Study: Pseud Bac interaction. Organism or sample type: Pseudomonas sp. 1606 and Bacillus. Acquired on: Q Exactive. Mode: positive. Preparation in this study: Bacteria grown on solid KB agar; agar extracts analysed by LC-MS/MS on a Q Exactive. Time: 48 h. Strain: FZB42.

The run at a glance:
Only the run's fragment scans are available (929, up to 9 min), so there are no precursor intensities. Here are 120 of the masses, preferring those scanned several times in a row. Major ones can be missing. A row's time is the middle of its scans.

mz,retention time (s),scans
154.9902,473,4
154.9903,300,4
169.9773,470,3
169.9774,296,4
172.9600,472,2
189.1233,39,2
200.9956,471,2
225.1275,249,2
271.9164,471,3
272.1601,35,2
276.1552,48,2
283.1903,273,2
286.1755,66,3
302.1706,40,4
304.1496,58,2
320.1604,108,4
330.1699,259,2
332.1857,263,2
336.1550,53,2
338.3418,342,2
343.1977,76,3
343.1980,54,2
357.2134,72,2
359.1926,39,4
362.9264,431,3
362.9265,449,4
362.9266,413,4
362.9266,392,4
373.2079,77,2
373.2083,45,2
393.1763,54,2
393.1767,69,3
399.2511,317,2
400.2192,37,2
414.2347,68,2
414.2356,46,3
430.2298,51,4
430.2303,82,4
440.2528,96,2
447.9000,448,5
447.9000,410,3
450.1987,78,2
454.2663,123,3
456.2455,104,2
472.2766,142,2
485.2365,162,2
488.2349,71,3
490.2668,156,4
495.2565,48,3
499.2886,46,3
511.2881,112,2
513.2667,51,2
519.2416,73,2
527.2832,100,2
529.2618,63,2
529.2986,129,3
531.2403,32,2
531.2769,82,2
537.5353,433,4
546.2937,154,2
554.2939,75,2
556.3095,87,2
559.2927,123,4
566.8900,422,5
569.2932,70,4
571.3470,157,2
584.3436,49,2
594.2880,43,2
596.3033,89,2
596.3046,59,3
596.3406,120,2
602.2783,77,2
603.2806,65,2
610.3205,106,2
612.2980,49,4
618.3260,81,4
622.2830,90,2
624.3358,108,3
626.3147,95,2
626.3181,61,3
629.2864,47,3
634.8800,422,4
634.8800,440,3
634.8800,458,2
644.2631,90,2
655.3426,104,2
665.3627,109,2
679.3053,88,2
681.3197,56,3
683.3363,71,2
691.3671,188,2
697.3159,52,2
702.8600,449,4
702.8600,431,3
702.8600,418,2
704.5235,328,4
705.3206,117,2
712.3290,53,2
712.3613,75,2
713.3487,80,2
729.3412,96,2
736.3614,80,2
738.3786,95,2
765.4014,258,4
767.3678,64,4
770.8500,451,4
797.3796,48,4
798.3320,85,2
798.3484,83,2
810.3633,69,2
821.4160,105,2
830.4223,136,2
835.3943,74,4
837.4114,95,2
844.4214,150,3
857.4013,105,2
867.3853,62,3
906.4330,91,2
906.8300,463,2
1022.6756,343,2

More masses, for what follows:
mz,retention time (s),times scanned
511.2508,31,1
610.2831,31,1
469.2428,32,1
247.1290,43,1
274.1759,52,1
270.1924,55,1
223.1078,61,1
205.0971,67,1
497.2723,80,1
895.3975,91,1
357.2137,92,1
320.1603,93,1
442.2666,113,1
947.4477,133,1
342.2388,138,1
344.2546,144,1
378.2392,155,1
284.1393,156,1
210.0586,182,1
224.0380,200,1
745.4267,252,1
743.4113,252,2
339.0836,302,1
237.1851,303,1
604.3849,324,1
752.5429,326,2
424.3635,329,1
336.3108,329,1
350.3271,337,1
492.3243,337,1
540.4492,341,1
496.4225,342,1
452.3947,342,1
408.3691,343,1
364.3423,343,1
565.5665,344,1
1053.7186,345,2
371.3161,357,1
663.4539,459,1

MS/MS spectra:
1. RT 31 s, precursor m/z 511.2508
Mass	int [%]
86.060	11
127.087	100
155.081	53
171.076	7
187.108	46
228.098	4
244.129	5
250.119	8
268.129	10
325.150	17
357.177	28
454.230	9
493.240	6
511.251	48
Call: [M+H]+ of C22H34N6O8; a weak lead is CC(NC(=O)C1CCCN1C(=O)CNC(=O)C1CC(O)CN1C(=O)C1CCCN1C(=O)CN)C(=O)O or something close to it. Class: Polypeptides.
Peaks:
  m/z 511.251 precursor
  m/z 493.240 C22H33N6O7+
  m/z 454.230 C20H32N5O7+
  m/z 357.177 C15H25N4O6+
  m/z 325.150 C14H21N4O5+
  m/z 268.129 C12H18N3O4+
  m/z 250.119 C12H16N3O3+
  m/z 244.129 C10H18N3O4+
  m/z 187.108 C8H15N2O3+
  m/z 171.076 C7H11N2O3+
  m/z 155.081 C7H11N2O2+
  m/z 127.087 C6H11N2O+
  m/z 86.060 C4H8NO+

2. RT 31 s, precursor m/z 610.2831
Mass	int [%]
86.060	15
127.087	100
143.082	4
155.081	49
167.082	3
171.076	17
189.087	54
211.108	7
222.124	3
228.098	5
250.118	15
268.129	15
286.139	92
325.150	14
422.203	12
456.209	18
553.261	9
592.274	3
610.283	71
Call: [M+H]+ of C26H39N7O10; a weak lead is NCC(=O)N1CCCC1C(=O)N1CC(O)CC1C(=O)NCC(=O)N1CCCC1C(=O)N1CC(O)CC1C(=O)NCC(=O)O or something close to it.
Peaks:
  m/z 610.283 precursor
  m/z 553.261 C24H37N6O9+
  m/z 456.209 C19H30N5O8+
  m/z 286.139 C12H20N3O5+
  m/z 268.129 C12H18N3O4+
  m/z 250.118 C12H16N3O3+
  m/z 228.098 C9H14N3O4+
  m/z 211.108 C10H15N2O3+
  m/z 189.087 C7H13N2O4+
  m/z 171.076 C7H11N2O3+
  m/z 155.081 C7H11N2O2+
  m/z 127.087 C6H11N2O+
  m/z 86.060 C4H8NO+

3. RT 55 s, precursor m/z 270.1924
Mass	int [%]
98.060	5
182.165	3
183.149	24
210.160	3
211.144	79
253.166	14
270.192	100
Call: [M+H]+ of C12H23N5O2; a weak lead is cyclo(L-Leu-Arg), CC(C)CC1NC(=O)C(CCCNC(=N)N)NC1=O or something close to it. Class: Carboxylic acids and derivatives.
Structure candidates for C12H23N5O2 [M+H]+, most likely first:
  cyclo(L-Leu-Arg), CC(C)CC1NC(=O)C(CCCNC(=N)N)NC1=O 0.42
  CCC(C)C1NC(=O)C(CCCNC(=N)N)NC1=O (in silico) 0.08
  not listed 0.50
Peaks:
  m/z 270.192 precursor
  m/z 253.166 C12H21N4O2+
  m/z 211.144 C11H19N2O2+
  m/z 183.149 C10H19N2O+
  m/z 98.060 C5H8NO+

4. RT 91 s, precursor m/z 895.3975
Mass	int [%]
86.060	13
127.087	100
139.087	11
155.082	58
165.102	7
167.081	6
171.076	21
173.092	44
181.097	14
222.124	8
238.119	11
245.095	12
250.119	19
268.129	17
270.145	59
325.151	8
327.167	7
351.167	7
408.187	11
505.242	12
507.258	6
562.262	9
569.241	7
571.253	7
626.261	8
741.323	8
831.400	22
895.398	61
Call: [M+H]+ of C38H58N10O13S; a weak lead is CSCCC(NC(=O)C1CCCN1C(=O)CNC(=O)C1CC(O)CN1C(=O)C1CCCN1C(=O)CNC(=O)C1CC(O)CN1C(=O)C1CCCN1C(=O)CN)C(=O)NCC(=O)O or something close to it.
Peaks:
  m/z 895.398 precursor
  m/z 831.400 C37H55N10O12+
  m/z 270.145 C12H20N3O4+
  m/z 173.092 C7H13N2O3+
  m/z 171.076 C7H11N2O3+
  m/z 167.081 C8H11N2O2+
  m/z 165.102 C9H13N2O+
  m/z 155.082 C7H11N2O2+
  m/z 139.087 C7H11N2O+
  m/z 127.087 C6H11N2O+
  m/z 86.060 C4H8NO+

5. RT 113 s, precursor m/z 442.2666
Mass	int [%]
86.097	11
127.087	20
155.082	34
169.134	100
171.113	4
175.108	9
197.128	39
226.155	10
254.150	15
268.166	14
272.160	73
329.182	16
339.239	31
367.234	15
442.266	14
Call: [M+H]+ of C20H35N5O6; a weak lead is CCC(C)C(N)C(=O)N1CCCC1C(=O)NCC(=O)NC(C(=O)NCC(=O)O)C(C)C or something close to it. Class: Polypeptides.
Peaks:
  m/z 442.266 precursor
  m/z 367.234 C18H31N4O4+
  m/z 339.239 C17H31N4O3+
  m/z 329.182 C14H25N4O5+
  m/z 272.160 C12H22N3O4+
  m/z 268.166 C13H22N3O3+
  m/z 254.150 C12H20N3O3+
  m/z 226.155 C11H20N3O2+
  m/z 197.128 C10H17N2O2+
  m/z 175.108 C7H15N2O3+
  m/z 171.113 C8H15N2O2+
  m/z 169.134 C9H17N2O+
  m/z 155.082 C7H11N2O2+
  m/z 127.087 C6H11N2O+
  m/z 86.097 C5H12N+

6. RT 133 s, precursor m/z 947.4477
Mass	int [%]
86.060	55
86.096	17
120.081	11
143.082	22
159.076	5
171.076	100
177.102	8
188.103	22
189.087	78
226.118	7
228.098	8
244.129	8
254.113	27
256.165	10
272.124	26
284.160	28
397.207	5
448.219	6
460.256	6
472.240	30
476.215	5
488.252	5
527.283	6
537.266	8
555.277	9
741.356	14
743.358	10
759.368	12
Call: [M+H]+ of C42H62N10O15; a weak lead is CC(C)CC(NC(=O)CNC(=O)C1CC(O)CN1C(=O)C(NC(=O)CNC(=O)C1CC(O)CN1C(=O)C(Cc1ccccc1)NC(=O)CN)C(C)O)C(=O)N1CC(O)CC1C(=O)NCC(=O)O or something close to it. Class: Carboxylic acids and derivatives.
Peaks:
  m/z 284.160 C13H22N3O4+
  m/z 272.124 C11H18N3O5+
  m/z 256.165 C12H22N3O3+
  m/z 254.113 C11H16N3O4+
  m/z 244.129 C10H18N3O4+
  m/z 228.098 C9H14N3O4+
  m/z 226.118 C10H16N3O3+
  m/z 189.087 C7H13N2O4+
  m/z 188.103 C7H14N3O3+
  m/z 177.102 C10H13N2O+
  m/z 171.076 C7H11N2O3+
  m/z 159.076 C6H11N2O3+
  m/z 143.082 C6H11N2O2+
  m/z 120.081 C8H10N+
  m/z 86.096 C5H12N+
  m/z 86.060 C4H8NO+

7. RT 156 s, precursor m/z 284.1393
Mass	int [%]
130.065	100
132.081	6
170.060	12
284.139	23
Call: Neutral formula C16H17N3O2 ([M+H]+); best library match cyclo(L-Trp-L-Pro), SMILES O=C1NC(Cc2c[nH]c3ccccc23)C(=O)N2CCCC12. Compound class: Organic acids and derivatives > Carboxylic acids and derivatives.
Peaks:
  m/z 284.139 precursor
  m/z 170.060 C11H8NO+
  m/z 132.081 C9H10N+ from *Cc1c[nH]c2ccccc12
  m/z 130.065 C9H8N+ indolylmethyl (quinolinium)

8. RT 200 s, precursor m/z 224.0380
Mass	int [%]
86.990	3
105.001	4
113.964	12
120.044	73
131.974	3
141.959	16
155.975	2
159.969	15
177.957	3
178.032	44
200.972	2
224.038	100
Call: [M+H]+ of C10H9NO3S: Dihydroaeruginoic acid, O=C(O)C1CSC(c2ccccc2O)=N1. Class: Carboxylic acids and derivatives.
Structure candidates for C10H9NO3S [M+H]+, most likely first:
  Dihydroaeruginoic acid, O=C(O)C1CSC(c2ccccc2O)=N1 0.93
  not listed 0.07
Peaks:
  m/z 224.038 precursor
  m/z 178.032 C9H8NOS+
  m/z 141.959 C4NO3S+
  m/z 120.044 C7H6NO+
  m/z 113.964 C3NO2S+
  m/z 105.001 C3H5O2S+
  m/z 86.990 C3H3OS+

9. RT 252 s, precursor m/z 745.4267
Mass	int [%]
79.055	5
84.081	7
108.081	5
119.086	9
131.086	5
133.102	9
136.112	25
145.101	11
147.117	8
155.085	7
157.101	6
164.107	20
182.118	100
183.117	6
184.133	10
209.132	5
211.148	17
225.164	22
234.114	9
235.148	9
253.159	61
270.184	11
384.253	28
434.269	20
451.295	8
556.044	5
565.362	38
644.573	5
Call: [M+H]+ of C40H60N2O11; a weak lead is CC(C=CC=CCCCNC(=O)C(CC(C)C)OC1OC(CO)C(O)C(O)C1O)=CC=CC=C(C)C(O)CC(=O)NC(C)=CC=CC=CC(C)C(=O)O or something close to it.
Peaks:
  m/z 565.362 C34H49N2O5+
  m/z 451.295 C28H39N2O3+
  m/z 434.269 C28H36NO3+
  m/z 384.253 C24H34NO3+
  m/z 253.159 C18H21O+
  m/z 235.148 C18H19+
  m/z 234.114 C13H16NO3+
  m/z 225.164 C17H21+
  m/z 211.148 C16H19+
  m/z 209.132 C16H17+
  m/z 184.133 C10H18NO2+
  m/z 183.117 C14H15+
  m/z 182.118 C10H16NO2+
  m/z 164.107 C10H14NO+
  m/z 157.101 C12H13+
  m/z 147.117 C11H15+
  m/z 145.101 C11H13+
  m/z 136.112 C9H14N+
  m/z 133.102 C10H13+
  m/z 131.086 C10H11+
  m/z 119.086 C9H11+
  m/z 108.081 C7H10N+
  m/z 84.081 C5H10N+
  m/z 79.055 C6H7+

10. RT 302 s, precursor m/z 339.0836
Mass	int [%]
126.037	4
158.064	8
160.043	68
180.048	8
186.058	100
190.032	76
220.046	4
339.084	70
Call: C15H18N2O3S2, [M+H]+: Pyochelin Methyl Ester or an isomer (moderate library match). COC(=O)C1CSC(C2CSC(c3ccccc3O)=N2)N1C. Class: Carboxylic acids and derivatives.
Peaks:
  m/z 339.084 precursor
  m/z 190.032 C10H8NOS+
  m/z 186.058 C8H12NO2S+
  m/z 180.048 C9H10NOS+
  m/z 160.043 C6H10NO2S+
  m/z 158.064 C7H12NOS+
  m/z 126.037 C6H8NS+

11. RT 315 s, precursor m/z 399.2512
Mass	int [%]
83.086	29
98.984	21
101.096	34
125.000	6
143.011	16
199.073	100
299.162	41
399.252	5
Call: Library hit: Tri(butoxyethyl)phosphate; C18H39O7P; [M+H]+; CCCCOCCOP(=O)(OCCOCCCC)OCCOCCCC. Compound class: Organic phosphoric acids and derivatives.
Peaks:
  m/z 399.252 precursor
  m/z 299.162 C12H28O6P+
  m/z 199.073 C6H16O5P+
  m/z 143.011 C2H8O5P+
  m/z 125.000 C2H6O4P+
  m/z 101.096 C6H13O+
  m/z 98.984 H4O4P+
  m/z 83.086 C6H11+

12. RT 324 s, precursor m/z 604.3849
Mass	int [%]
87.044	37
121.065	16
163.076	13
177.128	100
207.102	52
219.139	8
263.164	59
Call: Likely Cc1cc(CCC(=O)OCCOCCOCCOC(=O)CCc2cc(C)c(O)c(C(C)(C)C)c2)cc(C(C)(C)C)c1O (C34H50O8, [M+NH4]+). Class: Benzene and substituted derivatives.
Structure candidates for C34H50O8 [M+NH4]+, most likely first:
  Cc1cc(CCC(=O)OCCOCCOCCOC(=O)CCc2cc(C)c(O)c(C(C)(C)C)c2)cc(C(C)(C)C)c1O 0.85
  not listed 0.15
Peaks:
  m/z 263.164 C16H23O3+ from *CCOC(=O)CCc1cc(C)c(O)c(C(C)(C)C)c1
  m/z 219.139 C14H19O2+ from *C(=O)CCc1cc(C)c(O)c(C(C)(C)C)c1
  m/z 207.102 C12H15O3+
  m/z 177.128 C12H17O+ from *Cc1cc(C)c(O)c(C(C)(C)C)c1
  m/z 163.076 C10H11O2+
  m/z 121.065 C8H9O+
  m/z 87.044 C4H7O2+

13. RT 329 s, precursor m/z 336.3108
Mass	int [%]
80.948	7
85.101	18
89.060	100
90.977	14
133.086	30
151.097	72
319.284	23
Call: [M+NH4]+ of C18H38O4; probably Triethylene Glycol Monododecyl Ether, CCCCCCCCCCCCOCCOCCOCCO or a near isomer. Class: Organooxygen compounds.
Peaks:
  m/z 319.284 C18H39O4+
  m/z 151.097 C6H15O4+
  m/z 85.101 C6H13+

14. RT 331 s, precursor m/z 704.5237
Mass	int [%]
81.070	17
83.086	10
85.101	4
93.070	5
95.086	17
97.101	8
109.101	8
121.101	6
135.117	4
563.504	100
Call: PE 33:1, C38H74NO8P, [M+H]+; phosphatidylethanolamine by its class-specific fragments.
Peaks:
  m/z 563.504 C36H67O4+
  m/z 135.117 C10H15+
  m/z 121.101 C9H13+
  m/z 109.101 C8H13+
  m/z 97.101 C7H13+
  m/z 95.086 C7H11+
  m/z 93.070 C7H9+
  m/z 85.101 C6H13+
  m/z 83.086 C6H11+
  m/z 81.070 C6H9+

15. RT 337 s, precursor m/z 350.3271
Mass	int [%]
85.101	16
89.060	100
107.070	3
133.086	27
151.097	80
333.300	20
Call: [M+NH4]+ of C19H40O4; a weak lead is 2-[2-(2-tridecoxyethoxy)ethoxy]ethanol, CCCCCCCCCCCCCOCCOCCOCCO or something close to it. Class: Organooxygen compounds.
Peaks:
  m/z 333.300 C19H41O4+
  m/z 151.097 C6H15O4+
  m/z 85.101 C6H13+

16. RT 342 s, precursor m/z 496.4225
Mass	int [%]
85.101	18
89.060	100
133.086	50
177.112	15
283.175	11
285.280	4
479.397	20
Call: [M+NH4]+ of C26H54O7; a weak lead is 3,6,9,12,15,18-Hexaoxadotriacontan-1-ol, CCCCCCCCCCCCCCOCCOCCOCCOCCOCCOCCO or something close to it. Class: Organooxygen compounds.
Peaks:
  m/z 283.175 C12H27O7+
  m/z 85.101 C6H13+

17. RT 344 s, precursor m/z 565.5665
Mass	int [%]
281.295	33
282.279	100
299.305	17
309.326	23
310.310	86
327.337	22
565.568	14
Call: [M+H]+ of C36H72N2O2; probably N-[2-(hexadecanoylamino)ethyl]octadecanamide, CCCCCCCCCCCCCCCCCC(=O)NCCNC(=O)CCCCCCCCCCCCCCC or a near isomer. Class: Fatty Acyls.
Peaks:
  m/z 565.568 precursor
  m/z 327.337 C20H43N2O+
  m/z 310.310 C20H40NO+
  m/z 309.326 C20H41N2+
  m/z 299.305 C18H39N2O+
  m/z 282.279 C18H36NO+
  m/z 281.295 C18H37N2+

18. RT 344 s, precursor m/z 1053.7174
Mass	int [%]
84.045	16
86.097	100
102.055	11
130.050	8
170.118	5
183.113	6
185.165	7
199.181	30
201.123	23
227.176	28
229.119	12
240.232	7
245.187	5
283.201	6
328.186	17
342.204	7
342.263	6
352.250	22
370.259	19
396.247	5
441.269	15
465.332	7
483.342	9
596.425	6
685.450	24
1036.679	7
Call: [M+NH4]+ of C53H93N7O13; a weak lead is CCCCCCCCCCCCC1CC(=O)NC(CCC(=O)O)C(=O)NC(CC(C)C)C(=O)NC(CC(C)C)C(=O)NC(C(C)C)C(=O)NC(CC(=O)O)C(=O)NC(CC(C)C)C(=O)NC(CC(C)C)C(=O)O1 or something close to it. Class: Peptidomimetics.
Structure candidates for C53H93N7O13 [M+NH4]+, most likely first:
  CCCCCCCCCCCCC1CC(=O)NC(CCC(=O)O)C(=O)NC(CC(C)C)C(=O)NC(CC(C)C)C(=O)NC(C(C)C)C(=O)NC(CC(=O)O)C(=O)NC(CC(C)C)C(=O)NC(CC(C)C)C(=O)O1 0.06
  Surfactin C, CC(C)CCCCCCCCCC1CC(O)=NC(CCC(=O)O)C(O)=NC(CC(C)C)C(O)=NC(CC(C)C)C(O)=NC(C(C)C)C(O)=NC(CC(=O)O)C(O)=NC(CC(C)C)C(O)=NC(CC(C)C)C(=O)O1 0.06
  not listed 0.88
Peaks:
  m/z 441.269 C20H41O10+
  m/z 396.247 C15H34N5O7+
  m/z 342.263 C19H36NO4+
  m/z 328.186 C15H26N3O5+
  m/z 283.201 C15H27N2O3+
  m/z 245.187 C12H25N2O3+
  m/z 240.232 C15H30NO+
  m/z 227.176 C12H23N2O2+
  m/z 201.123 C9H17N2O3+
  m/z 199.181 C11H23N2O+
  m/z 185.165 C10H21N2O+
  m/z 183.113 C9H15N2O2+
  m/z 170.118 C9H16NO2+
  m/z 130.050 C5H8NO3+
  m/z 102.055 C4H8NO2+
  m/z 86.097 C5H12N+
  m/z 84.045 C4H6NO+

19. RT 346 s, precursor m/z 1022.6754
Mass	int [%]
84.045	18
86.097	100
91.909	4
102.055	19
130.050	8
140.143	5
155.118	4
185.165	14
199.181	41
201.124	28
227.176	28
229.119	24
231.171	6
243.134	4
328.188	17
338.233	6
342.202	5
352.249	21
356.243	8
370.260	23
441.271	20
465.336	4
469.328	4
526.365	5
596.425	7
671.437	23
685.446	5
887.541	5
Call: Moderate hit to Surfactin B, CC(C)CCCCCCCCC1CC(=O)NC(CCC(=O)O)C(=O)NC(CC(C)C)C(=O)NC(CC(C)C)C(=O)NC(C(C)C)C(=O)NC(CC(=O)O)C(=O)NC(CC(C)C)C(=O)NC(CC(C)C)C(=O)O1; C52H91N7O13 as [M+H]+. The formula is firmer than the structure. Chain, branch and double-bond positions are not determined. Belongs to Peptidomimetics.
Peaks:
  m/z 356.243 C19H34NO5+
  m/z 342.202 C16H28N3O5+
  m/z 243.134 C11H19N2O4+
  m/z 227.176 C12H23N2O2+
  m/z 201.124 C9H17N2O3+
  m/z 199.181 C11H23N2O+
  m/z 185.165 C10H21N2O+
  m/z 155.118 C8H15N2O+
  m/z 130.050 C5H8NO3+
  m/z 102.055 C4H8NO2+
  m/z 86.097 C5H12N+
  m/z 84.045 C4H6NO+

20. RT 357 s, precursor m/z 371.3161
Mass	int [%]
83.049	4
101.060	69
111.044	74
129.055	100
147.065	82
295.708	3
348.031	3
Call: [M+H]+ of C22H42O4. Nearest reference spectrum Di(2-ethylhexyl) adipate, CCCCC(CC)COC(=O)CCCCC(=O)OCC(CC)CCCC; the fit is partial, so an isomer is as likely. Class: Fatty Acyls.
Peaks:
  m/z 147.065 C6H11O4+
  m/z 129.055 C6H9O3+
  m/z 111.044 C6H7O2+
  m/z 101.060 C5H9O2+
  m/z 83.049 C5H7O+

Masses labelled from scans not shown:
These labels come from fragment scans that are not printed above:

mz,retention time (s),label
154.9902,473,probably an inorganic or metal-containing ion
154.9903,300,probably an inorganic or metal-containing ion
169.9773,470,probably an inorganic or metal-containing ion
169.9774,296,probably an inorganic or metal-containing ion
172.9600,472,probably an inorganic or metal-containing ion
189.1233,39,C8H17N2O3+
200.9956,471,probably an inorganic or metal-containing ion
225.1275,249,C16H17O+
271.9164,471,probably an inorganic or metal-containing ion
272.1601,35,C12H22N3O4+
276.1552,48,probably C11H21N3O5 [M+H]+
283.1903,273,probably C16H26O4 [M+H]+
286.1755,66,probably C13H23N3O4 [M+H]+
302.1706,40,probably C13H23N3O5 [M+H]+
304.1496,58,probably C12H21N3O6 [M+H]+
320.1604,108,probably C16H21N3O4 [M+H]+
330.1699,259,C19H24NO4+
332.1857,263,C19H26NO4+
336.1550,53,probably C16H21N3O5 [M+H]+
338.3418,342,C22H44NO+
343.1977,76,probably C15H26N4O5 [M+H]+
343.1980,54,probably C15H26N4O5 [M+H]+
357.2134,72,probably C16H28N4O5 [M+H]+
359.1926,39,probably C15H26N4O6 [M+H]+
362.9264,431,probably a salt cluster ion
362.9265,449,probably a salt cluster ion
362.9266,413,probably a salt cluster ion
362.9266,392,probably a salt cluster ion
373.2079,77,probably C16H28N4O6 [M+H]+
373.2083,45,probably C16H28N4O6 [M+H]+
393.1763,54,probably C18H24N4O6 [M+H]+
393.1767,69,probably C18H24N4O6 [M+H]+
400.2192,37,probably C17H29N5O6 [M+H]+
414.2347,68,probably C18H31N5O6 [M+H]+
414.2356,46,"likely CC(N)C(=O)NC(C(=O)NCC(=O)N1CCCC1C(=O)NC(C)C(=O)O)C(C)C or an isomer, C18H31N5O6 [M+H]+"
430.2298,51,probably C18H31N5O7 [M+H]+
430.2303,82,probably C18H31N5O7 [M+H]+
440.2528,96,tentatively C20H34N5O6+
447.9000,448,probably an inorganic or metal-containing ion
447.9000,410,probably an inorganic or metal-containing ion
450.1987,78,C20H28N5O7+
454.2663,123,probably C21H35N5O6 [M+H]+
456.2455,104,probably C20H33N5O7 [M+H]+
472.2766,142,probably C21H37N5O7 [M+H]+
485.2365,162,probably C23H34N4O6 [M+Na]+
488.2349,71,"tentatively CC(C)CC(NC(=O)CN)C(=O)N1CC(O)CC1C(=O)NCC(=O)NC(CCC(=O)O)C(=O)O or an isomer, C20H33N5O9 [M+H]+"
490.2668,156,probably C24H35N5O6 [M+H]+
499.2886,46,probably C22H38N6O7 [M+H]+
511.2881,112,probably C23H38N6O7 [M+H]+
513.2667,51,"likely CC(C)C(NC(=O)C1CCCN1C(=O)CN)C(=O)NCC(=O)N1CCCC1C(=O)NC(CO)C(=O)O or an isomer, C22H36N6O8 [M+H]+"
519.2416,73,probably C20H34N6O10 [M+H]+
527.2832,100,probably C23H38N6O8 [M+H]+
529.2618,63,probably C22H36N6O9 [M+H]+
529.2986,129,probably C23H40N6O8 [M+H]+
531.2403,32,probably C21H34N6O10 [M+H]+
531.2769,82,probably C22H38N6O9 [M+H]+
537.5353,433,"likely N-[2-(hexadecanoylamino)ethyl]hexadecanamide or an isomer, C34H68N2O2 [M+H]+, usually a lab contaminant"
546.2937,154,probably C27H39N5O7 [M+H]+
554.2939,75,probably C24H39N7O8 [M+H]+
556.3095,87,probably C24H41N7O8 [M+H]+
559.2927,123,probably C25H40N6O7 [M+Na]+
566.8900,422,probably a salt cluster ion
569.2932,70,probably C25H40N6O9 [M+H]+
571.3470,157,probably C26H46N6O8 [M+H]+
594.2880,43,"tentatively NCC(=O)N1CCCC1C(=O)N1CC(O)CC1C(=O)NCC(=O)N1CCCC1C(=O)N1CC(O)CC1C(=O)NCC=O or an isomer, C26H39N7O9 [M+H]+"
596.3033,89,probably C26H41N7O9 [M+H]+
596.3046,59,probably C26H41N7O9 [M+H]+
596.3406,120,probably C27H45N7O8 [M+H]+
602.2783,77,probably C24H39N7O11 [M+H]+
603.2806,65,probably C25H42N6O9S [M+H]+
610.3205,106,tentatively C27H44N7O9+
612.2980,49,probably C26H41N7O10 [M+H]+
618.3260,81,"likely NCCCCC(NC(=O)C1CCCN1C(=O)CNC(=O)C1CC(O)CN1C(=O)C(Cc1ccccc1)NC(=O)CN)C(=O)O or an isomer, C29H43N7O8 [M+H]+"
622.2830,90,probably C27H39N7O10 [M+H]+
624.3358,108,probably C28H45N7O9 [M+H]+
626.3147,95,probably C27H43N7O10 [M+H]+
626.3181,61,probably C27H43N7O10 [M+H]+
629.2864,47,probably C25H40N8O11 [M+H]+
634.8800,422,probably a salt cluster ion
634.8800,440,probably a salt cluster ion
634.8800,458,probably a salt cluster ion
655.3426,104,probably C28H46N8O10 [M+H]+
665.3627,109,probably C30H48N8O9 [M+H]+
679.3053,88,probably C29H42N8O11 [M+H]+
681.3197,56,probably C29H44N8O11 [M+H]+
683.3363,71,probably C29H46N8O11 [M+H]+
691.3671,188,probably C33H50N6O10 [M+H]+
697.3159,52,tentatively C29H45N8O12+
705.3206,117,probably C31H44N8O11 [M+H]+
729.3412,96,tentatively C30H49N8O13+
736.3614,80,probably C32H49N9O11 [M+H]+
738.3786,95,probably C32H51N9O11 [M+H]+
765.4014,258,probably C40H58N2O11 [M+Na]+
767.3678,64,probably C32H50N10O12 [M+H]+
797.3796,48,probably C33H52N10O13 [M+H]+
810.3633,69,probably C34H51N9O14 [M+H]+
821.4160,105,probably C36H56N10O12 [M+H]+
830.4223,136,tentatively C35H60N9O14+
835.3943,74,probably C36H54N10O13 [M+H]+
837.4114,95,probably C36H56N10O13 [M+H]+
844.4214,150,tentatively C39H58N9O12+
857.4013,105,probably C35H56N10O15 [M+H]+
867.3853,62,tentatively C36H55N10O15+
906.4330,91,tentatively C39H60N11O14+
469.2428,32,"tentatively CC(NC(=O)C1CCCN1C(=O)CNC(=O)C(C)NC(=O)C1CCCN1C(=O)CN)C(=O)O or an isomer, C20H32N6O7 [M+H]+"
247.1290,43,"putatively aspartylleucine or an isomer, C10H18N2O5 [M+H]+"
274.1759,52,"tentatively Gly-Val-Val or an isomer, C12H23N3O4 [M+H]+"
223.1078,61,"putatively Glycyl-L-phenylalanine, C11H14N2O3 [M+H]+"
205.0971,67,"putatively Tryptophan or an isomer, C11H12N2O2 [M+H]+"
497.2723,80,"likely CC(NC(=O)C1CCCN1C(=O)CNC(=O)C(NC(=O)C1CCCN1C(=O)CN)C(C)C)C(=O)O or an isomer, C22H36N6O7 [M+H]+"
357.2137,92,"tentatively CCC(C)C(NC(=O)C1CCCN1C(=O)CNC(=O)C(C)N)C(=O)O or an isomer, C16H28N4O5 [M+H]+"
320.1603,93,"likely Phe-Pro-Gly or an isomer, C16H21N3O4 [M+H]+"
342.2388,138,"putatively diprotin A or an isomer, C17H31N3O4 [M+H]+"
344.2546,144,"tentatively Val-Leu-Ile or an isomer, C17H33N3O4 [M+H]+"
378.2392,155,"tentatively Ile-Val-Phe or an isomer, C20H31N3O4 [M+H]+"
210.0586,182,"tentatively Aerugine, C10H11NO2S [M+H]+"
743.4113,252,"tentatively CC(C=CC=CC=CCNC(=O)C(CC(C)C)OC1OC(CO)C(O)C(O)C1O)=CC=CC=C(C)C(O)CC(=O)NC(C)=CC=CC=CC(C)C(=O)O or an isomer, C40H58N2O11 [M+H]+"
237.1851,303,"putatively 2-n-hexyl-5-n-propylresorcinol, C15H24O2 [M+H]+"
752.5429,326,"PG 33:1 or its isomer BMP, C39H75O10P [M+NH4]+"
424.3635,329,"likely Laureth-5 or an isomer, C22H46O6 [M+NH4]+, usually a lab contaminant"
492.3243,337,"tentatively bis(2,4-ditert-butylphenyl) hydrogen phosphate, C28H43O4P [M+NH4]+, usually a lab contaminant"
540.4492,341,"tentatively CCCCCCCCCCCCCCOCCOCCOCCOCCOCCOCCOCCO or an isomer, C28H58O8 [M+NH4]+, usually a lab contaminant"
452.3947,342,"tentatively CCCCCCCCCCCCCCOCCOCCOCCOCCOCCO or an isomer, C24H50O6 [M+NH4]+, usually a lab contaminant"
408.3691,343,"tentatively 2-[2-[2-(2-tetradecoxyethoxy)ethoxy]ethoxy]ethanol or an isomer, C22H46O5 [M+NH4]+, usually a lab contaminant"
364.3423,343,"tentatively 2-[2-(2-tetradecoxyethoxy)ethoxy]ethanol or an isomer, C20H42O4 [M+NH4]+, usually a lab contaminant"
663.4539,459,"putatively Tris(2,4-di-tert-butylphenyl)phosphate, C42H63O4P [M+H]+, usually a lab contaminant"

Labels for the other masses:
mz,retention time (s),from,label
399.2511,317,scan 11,"putatively Tri(butoxyethyl)phosphate, C18H39O7P [M+H]+, usually a lab contaminant"
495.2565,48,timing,probably [M+H-H2O]+ of the molecule that gives 513.2667 (C22H36N6O8)
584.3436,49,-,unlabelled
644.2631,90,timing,probably [M+Na]+ of the molecule that gives 622.2830 (C27H39N7O10)
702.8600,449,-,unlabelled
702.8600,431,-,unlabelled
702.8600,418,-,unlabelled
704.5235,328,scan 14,"PE 33:1, C38H74NO8P [M+H]+"
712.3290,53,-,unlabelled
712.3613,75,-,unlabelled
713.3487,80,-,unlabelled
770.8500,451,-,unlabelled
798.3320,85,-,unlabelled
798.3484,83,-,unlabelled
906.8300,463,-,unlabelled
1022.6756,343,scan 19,"tentatively Surfactin B or an isomer, C52H91N7O13 [M+H]+"
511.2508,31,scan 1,"tentatively CC(NC(=O)C1CCCN1C(=O)CNC(=O)C1CC(O)CN1C(=O)C1CCCN1C(=O)CN)C(=O)O or an isomer, C22H34N6O8 [M+H]+"
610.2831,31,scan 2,"tentatively NCC(=O)N1CCCC1C(=O)N1CC(O)CC1C(=O)NCC(=O)N1CCCC1C(=O)N1CC(O)CC1C(=O)NCC(=O)O or an isomer, C26H39N7O10 [M+H]+"
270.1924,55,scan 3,"tentatively cyclo(L-Leu-Arg) or an isomer, C12H23N5O2 [M+H]+"
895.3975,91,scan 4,"tentatively CSCCC(NC(=O)C1CCCN1C(=O)CNC(=O)C1CC(O)CN1C(=O)C1CCCN1C(=O)CNC(=O)C1CC(O)CN1C(=O)C1CCCN1C(=O)CN)C(=O)NCC(=O)O or an isomer, C38H58N10O13S [M+H]+"
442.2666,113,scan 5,"tentatively CCC(C)C(N)C(=O)N1CCCC1C(=O)NCC(=O)NC(C(=O)NCC(=O)O)C(C)C or an isomer, C20H35N5O6 [M+H]+"
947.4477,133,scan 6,"tentatively CC(C)CC(NC(=O)CNC(=O)C1CC(O)CN1C(=O)C(NC(=O)CNC(=O)C1CC(O)CN1C(=O)C(Cc1ccccc1)NC(=O)CN)C(C)O)C(=O)N1CC(O)CC1C(=O)NCC(=O)O or an isomer, C42H62N10O15 [M+H]+"
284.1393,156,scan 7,"putatively cyclo(L-Trp-L-Pro), C16H17N3O2 [M+H]+"
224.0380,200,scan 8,"Dihydroaeruginoic acid, C10H9NO3S [M+H]+"
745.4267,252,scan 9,"tentatively CC(C=CC=CCCCNC(=O)C(CC(C)C)OC1OC(CO)C(O)C(O)C1O)=CC=CC=C(C)C(O)CC(=O)NC(C)=CC=CC=CC(C)C(=O)O or an isomer, C40H60N2O11 [M+H]+"
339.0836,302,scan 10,"tentatively Pyochelin Methyl Ester or an isomer, C15H18N2O3S2 [M+H]+"
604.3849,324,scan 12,"likely Cc1cc(CCC(=O)OCCOCCOCCOC(=O)CCc2cc(C)c(O)c(C(C)(C)C)c2)cc(C(C)(C)C)c1O, C34H50O8 [M+NH4]+, usually a lab contaminant"
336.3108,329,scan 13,"likely Triethylene Glycol Monododecyl Ether or an isomer, C18H38O4 [M+NH4]+, usually a lab contaminant"
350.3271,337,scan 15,"tentatively 2-[2-(2-tridecoxyethoxy)ethoxy]ethanol or an isomer, C19H40O4 [M+NH4]+, usually a lab contaminant"
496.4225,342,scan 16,"tentatively 3,6,9,12,15,18-Hexaoxadotriacontan-1-ol or an isomer, C26H54O7 [M+NH4]+, usually a lab contaminant"
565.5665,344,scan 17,"likely N-[2-(hexadecanoylamino)ethyl]octadecanamide or an isomer, C36H72N2O2 [M+H]+, usually a lab contaminant"
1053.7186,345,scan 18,"tentatively CCCCCCCCCCCCC1CC(=O)NC(CCC(=O)O)C(=O)NC(CC(C)C)C(=O)NC(CC(C)C)C(=O)NC(C(C)C)C(=O)NC(CC(=O)O)C(=O)NC(CC(C)C)C(=O)NC(CC(C)C)C(=O)O1 or an isomer, C53H93N7O13 [M+NH4]+"
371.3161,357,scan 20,"tentatively Di(2-ethylhexyl) adipate or an isomer, C22H42O4 [M+H]+, usually a lab contaminant"

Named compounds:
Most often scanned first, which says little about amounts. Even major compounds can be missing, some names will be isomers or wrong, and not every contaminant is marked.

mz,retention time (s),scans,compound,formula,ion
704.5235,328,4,PE 33:1,C38H74NO8P,[M+H]+
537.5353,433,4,"likely N-[2-(hexadecanoylamino)ethyl]hexadecanamide or an isomer, usually a lab contaminant",C34H68N2O2,[M+H]+
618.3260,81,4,likely NCCCCC(NC(=O)C1CCCN1C(=O)CNC(=O)C1CC(O)CN1C(=O)C(Cc1ccccc1)NC(=O)CN)C(=O)O or an isomer,C29H43N7O8,[M+H]+
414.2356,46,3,likely CC(N)C(=O)NC(C(=O)NCC(=O)N1CCCC1C(=O)NC(C)C(=O)O)C(C)C or an isomer,C18H31N5O6,[M+H]+
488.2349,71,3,tentatively CC(C)CC(NC(=O)CN)C(=O)N1CC(O)CC1C(=O)NCC(=O)NC(CCC(=O)O)C(=O)O or an isomer,C20H33N5O9,[M+H]+
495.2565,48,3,likely CC(C)C(NC(=O)C1CCCN1C(=O)CN)C(=O)NCC(=O)N1CCCC1C(=O)NC(CO)C(=O)O or an isomer,C22H36N6O8,probably [M+H-H2O]+
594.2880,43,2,tentatively NCC(=O)N1CCCC1C(=O)N1CC(O)CC1C(=O)NCC(=O)N1CCCC1C(=O)N1CC(O)CC1C(=O)NCC=O or an isomer,C26H39N7O9,[M+H]+
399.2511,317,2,"putatively Tri(butoxyethyl)phosphate, usually a lab contaminant",C18H39O7P,[M+H]+
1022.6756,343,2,tentatively Surfactin B or an isomer,C52H91N7O13,[M+H]+
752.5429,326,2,PG 33:1 or its isomer BMP,C39H75O10P,[M+NH4]+
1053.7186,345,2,tentatively CCCCCCCCCCCCC1CC(=O)NC(CCC(=O)O)C(=O)NC(CC(C)C)C(=O)NC(CC(C)C)C(=O)NC(C(C)C)C(=O)NC(CC(=O)O)C(=O)NC(CC(C)C)C(=O)NC(CC(C)C)C(=O)O1 or an isomer,C53H93N7O13,[M+NH4]+
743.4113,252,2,tentatively CC(C=CC=CC=CCNC(=O)C(CC(C)C)OC1OC(CO)C(O)C(O)C1O)=CC=CC=C(C)C(O)CC(=O)NC(C)=CC=CC=CC(C)C(=O)O or an isomer,C40H58N2O11,[M+H]+
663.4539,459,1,"putatively Tris(2,4-di-tert-butylphenyl)phosphate, usually a lab contaminant",C42H63O4P,[M+H]+
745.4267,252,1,tentatively CC(C=CC=CCCCNC(=O)C(CC(C)C)OC1OC(CO)C(O)C(O)C1O)=CC=CC=C(C)C(O)CC(=O)NC(C)=CC=CC=CC(C)C(=O)O or an isomer,C40H60N2O11,[M+H]+
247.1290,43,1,putatively aspartylleucine or an isomer,C10H18N2O5,[M+H]+
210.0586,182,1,tentatively Aerugine,C10H11NO2S,[M+H]+
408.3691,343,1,"tentatively 2-[2-[2-(2-tetradecoxyethoxy)ethoxy]ethoxy]ethanol or an isomer, usually a lab contaminant",C22H46O5,[M+NH4]+
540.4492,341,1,"tentatively CCCCCCCCCCCCCCOCCOCCOCCOCCOCCOCCOCCO or an isomer, usually a lab contaminant",C28H58O8,[M+NH4]+
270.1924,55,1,tentatively cyclo(L-Leu-Arg) or an isomer,C12H23N5O2,[M+H]+
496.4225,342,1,"tentatively 3,6,9,12,15,18-Hexaoxadotriacontan-1-ol or an isomer, usually a lab contaminant",C26H54O7,[M+NH4]+
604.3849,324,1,"likely Cc1cc(CCC(=O)OCCOCCOCCOC(=O)CCc2cc(C)c(O)c(C(C)(C)C)c2)cc(C(C)(C)C)c1O, usually a lab contaminant",C34H50O8,[M+NH4]+
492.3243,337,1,"tentatively bis(2,4-ditert-butylphenyl) hydrogen phosphate, usually a lab contaminant",C28H43O4P,[M+NH4]+
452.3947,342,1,"tentatively CCCCCCCCCCCCCCOCCOCCOCCOCCOCCO or an isomer, usually a lab contaminant",C24H50O6,[M+NH4]+
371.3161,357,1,"tentatively Di(2-ethylhexyl) adipate or an isomer, usually a lab contaminant",C22H42O4,[M+H]+
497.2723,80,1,likely CC(NC(=O)C1CCCN1C(=O)CNC(=O)C(NC(=O)C1CCCN1C(=O)CN)C(C)C)C(=O)O or an isomer,C22H36N6O7,[M+H]+
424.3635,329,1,"likely Laureth-5 or an isomer, usually a lab contaminant",C22H46O6,[M+NH4]+
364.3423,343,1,"tentatively 2-[2-(2-tetradecoxyethoxy)ethoxy]ethanol or an isomer, usually a lab contaminant",C20H42O4,[M+NH4]+
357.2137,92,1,tentatively CCC(C)C(NC(=O)C1CCCN1C(=O)CNC(=O)C(C)N)C(=O)O or an isomer,C16H28N4O5,[M+H]+
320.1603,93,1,likely Phe-Pro-Gly or an isomer,C16H21N3O4,[M+H]+
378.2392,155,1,tentatively Ile-Val-Phe or an isomer,C20H31N3O4,[M+H]+
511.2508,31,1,tentatively CC(NC(=O)C1CCCN1C(=O)CNC(=O)C1CC(O)CN1C(=O)C1CCCN1C(=O)CN)C(=O)O or an isomer,C22H34N6O8,[M+H]+
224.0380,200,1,Dihydroaeruginoic acid,C10H9NO3S,[M+H]+
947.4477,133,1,tentatively CC(C)CC(NC(=O)CNC(=O)C1CC(O)CN1C(=O)C(NC(=O)CNC(=O)C1CC(O)CN1C(=O)C(Cc1ccccc1)NC(=O)CN)C(C)O)C(=O)N1CC(O)CC1C(=O)NCC(=O)O or an isomer,C42H62N10O15,[M+H]+
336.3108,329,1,"likely Triethylene Glycol Monododecyl Ether or an isomer, usually a lab contaminant",C18H38O4,[M+NH4]+
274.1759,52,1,tentatively Gly-Val-Val or an isomer,C12H23N3O4,[M+H]+
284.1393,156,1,putatively cyclo(L-Trp-L-Pro),C16H17N3O2,[M+H]+
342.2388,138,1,putatively diprotin A or an isomer,C17H31N3O4,[M+H]+
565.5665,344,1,"likely N-[2-(hexadecanoylamino)ethyl]octadecanamide or an isomer, usually a lab contaminant",C36H72N2O2,[M+H]+
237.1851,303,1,putatively 2-n-hexyl-5-n-propylresorcinol,C15H24O2,[M+H]+
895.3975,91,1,tentatively CSCCC(NC(=O)C1CCCN1C(=O)CNC(=O)C1CC(O)CN1C(=O)C1CCCN1C(=O)CNC(=O)C1CC(O)CN1C(=O)C1CCCN1C(=O)CN)C(=O)NCC(=O)O or an isomer,C38H58N10O13S,[M+H]+
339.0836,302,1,tentatively Pyochelin Methyl Ester or an isomer,C15H18N2O3S2,[M+H]+
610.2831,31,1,tentatively NCC(=O)N1CCCC1C(=O)N1CC(O)CC1C(=O)NCC(=O)N1CCCC1C(=O)N1CC(O)CC1C(=O)NCC(=O)O or an isomer,C26H39N7O10,[M+H]+
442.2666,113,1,tentatively CCC(C)C(N)C(=O)N1CCCC1C(=O)NCC(=O)NC(C(=O)NCC(=O)O)C(C)C or an isomer,C20H35N5O6,[M+H]+
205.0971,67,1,putatively Tryptophan or an isomer,C11H12N2O2,[M+H]+
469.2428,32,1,tentatively CC(NC(=O)C1CCCN1C(=O)CNC(=O)C(C)NC(=O)C1CCCN1C(=O)CN)C(=O)O or an isomer,C20H32N6O7,[M+H]+
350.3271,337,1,"tentatively 2-[2-(2-tridecoxyethoxy)ethoxy]ethanol or an isomer, usually a lab contaminant",C19H40O4,[M+NH4]+
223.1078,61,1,putatively Glycyl-L-phenylalanine,C11H14N2O3,[M+H]+
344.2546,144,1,tentatively Val-Leu-Ile or an isomer,C17H33N3O4,[M+H]+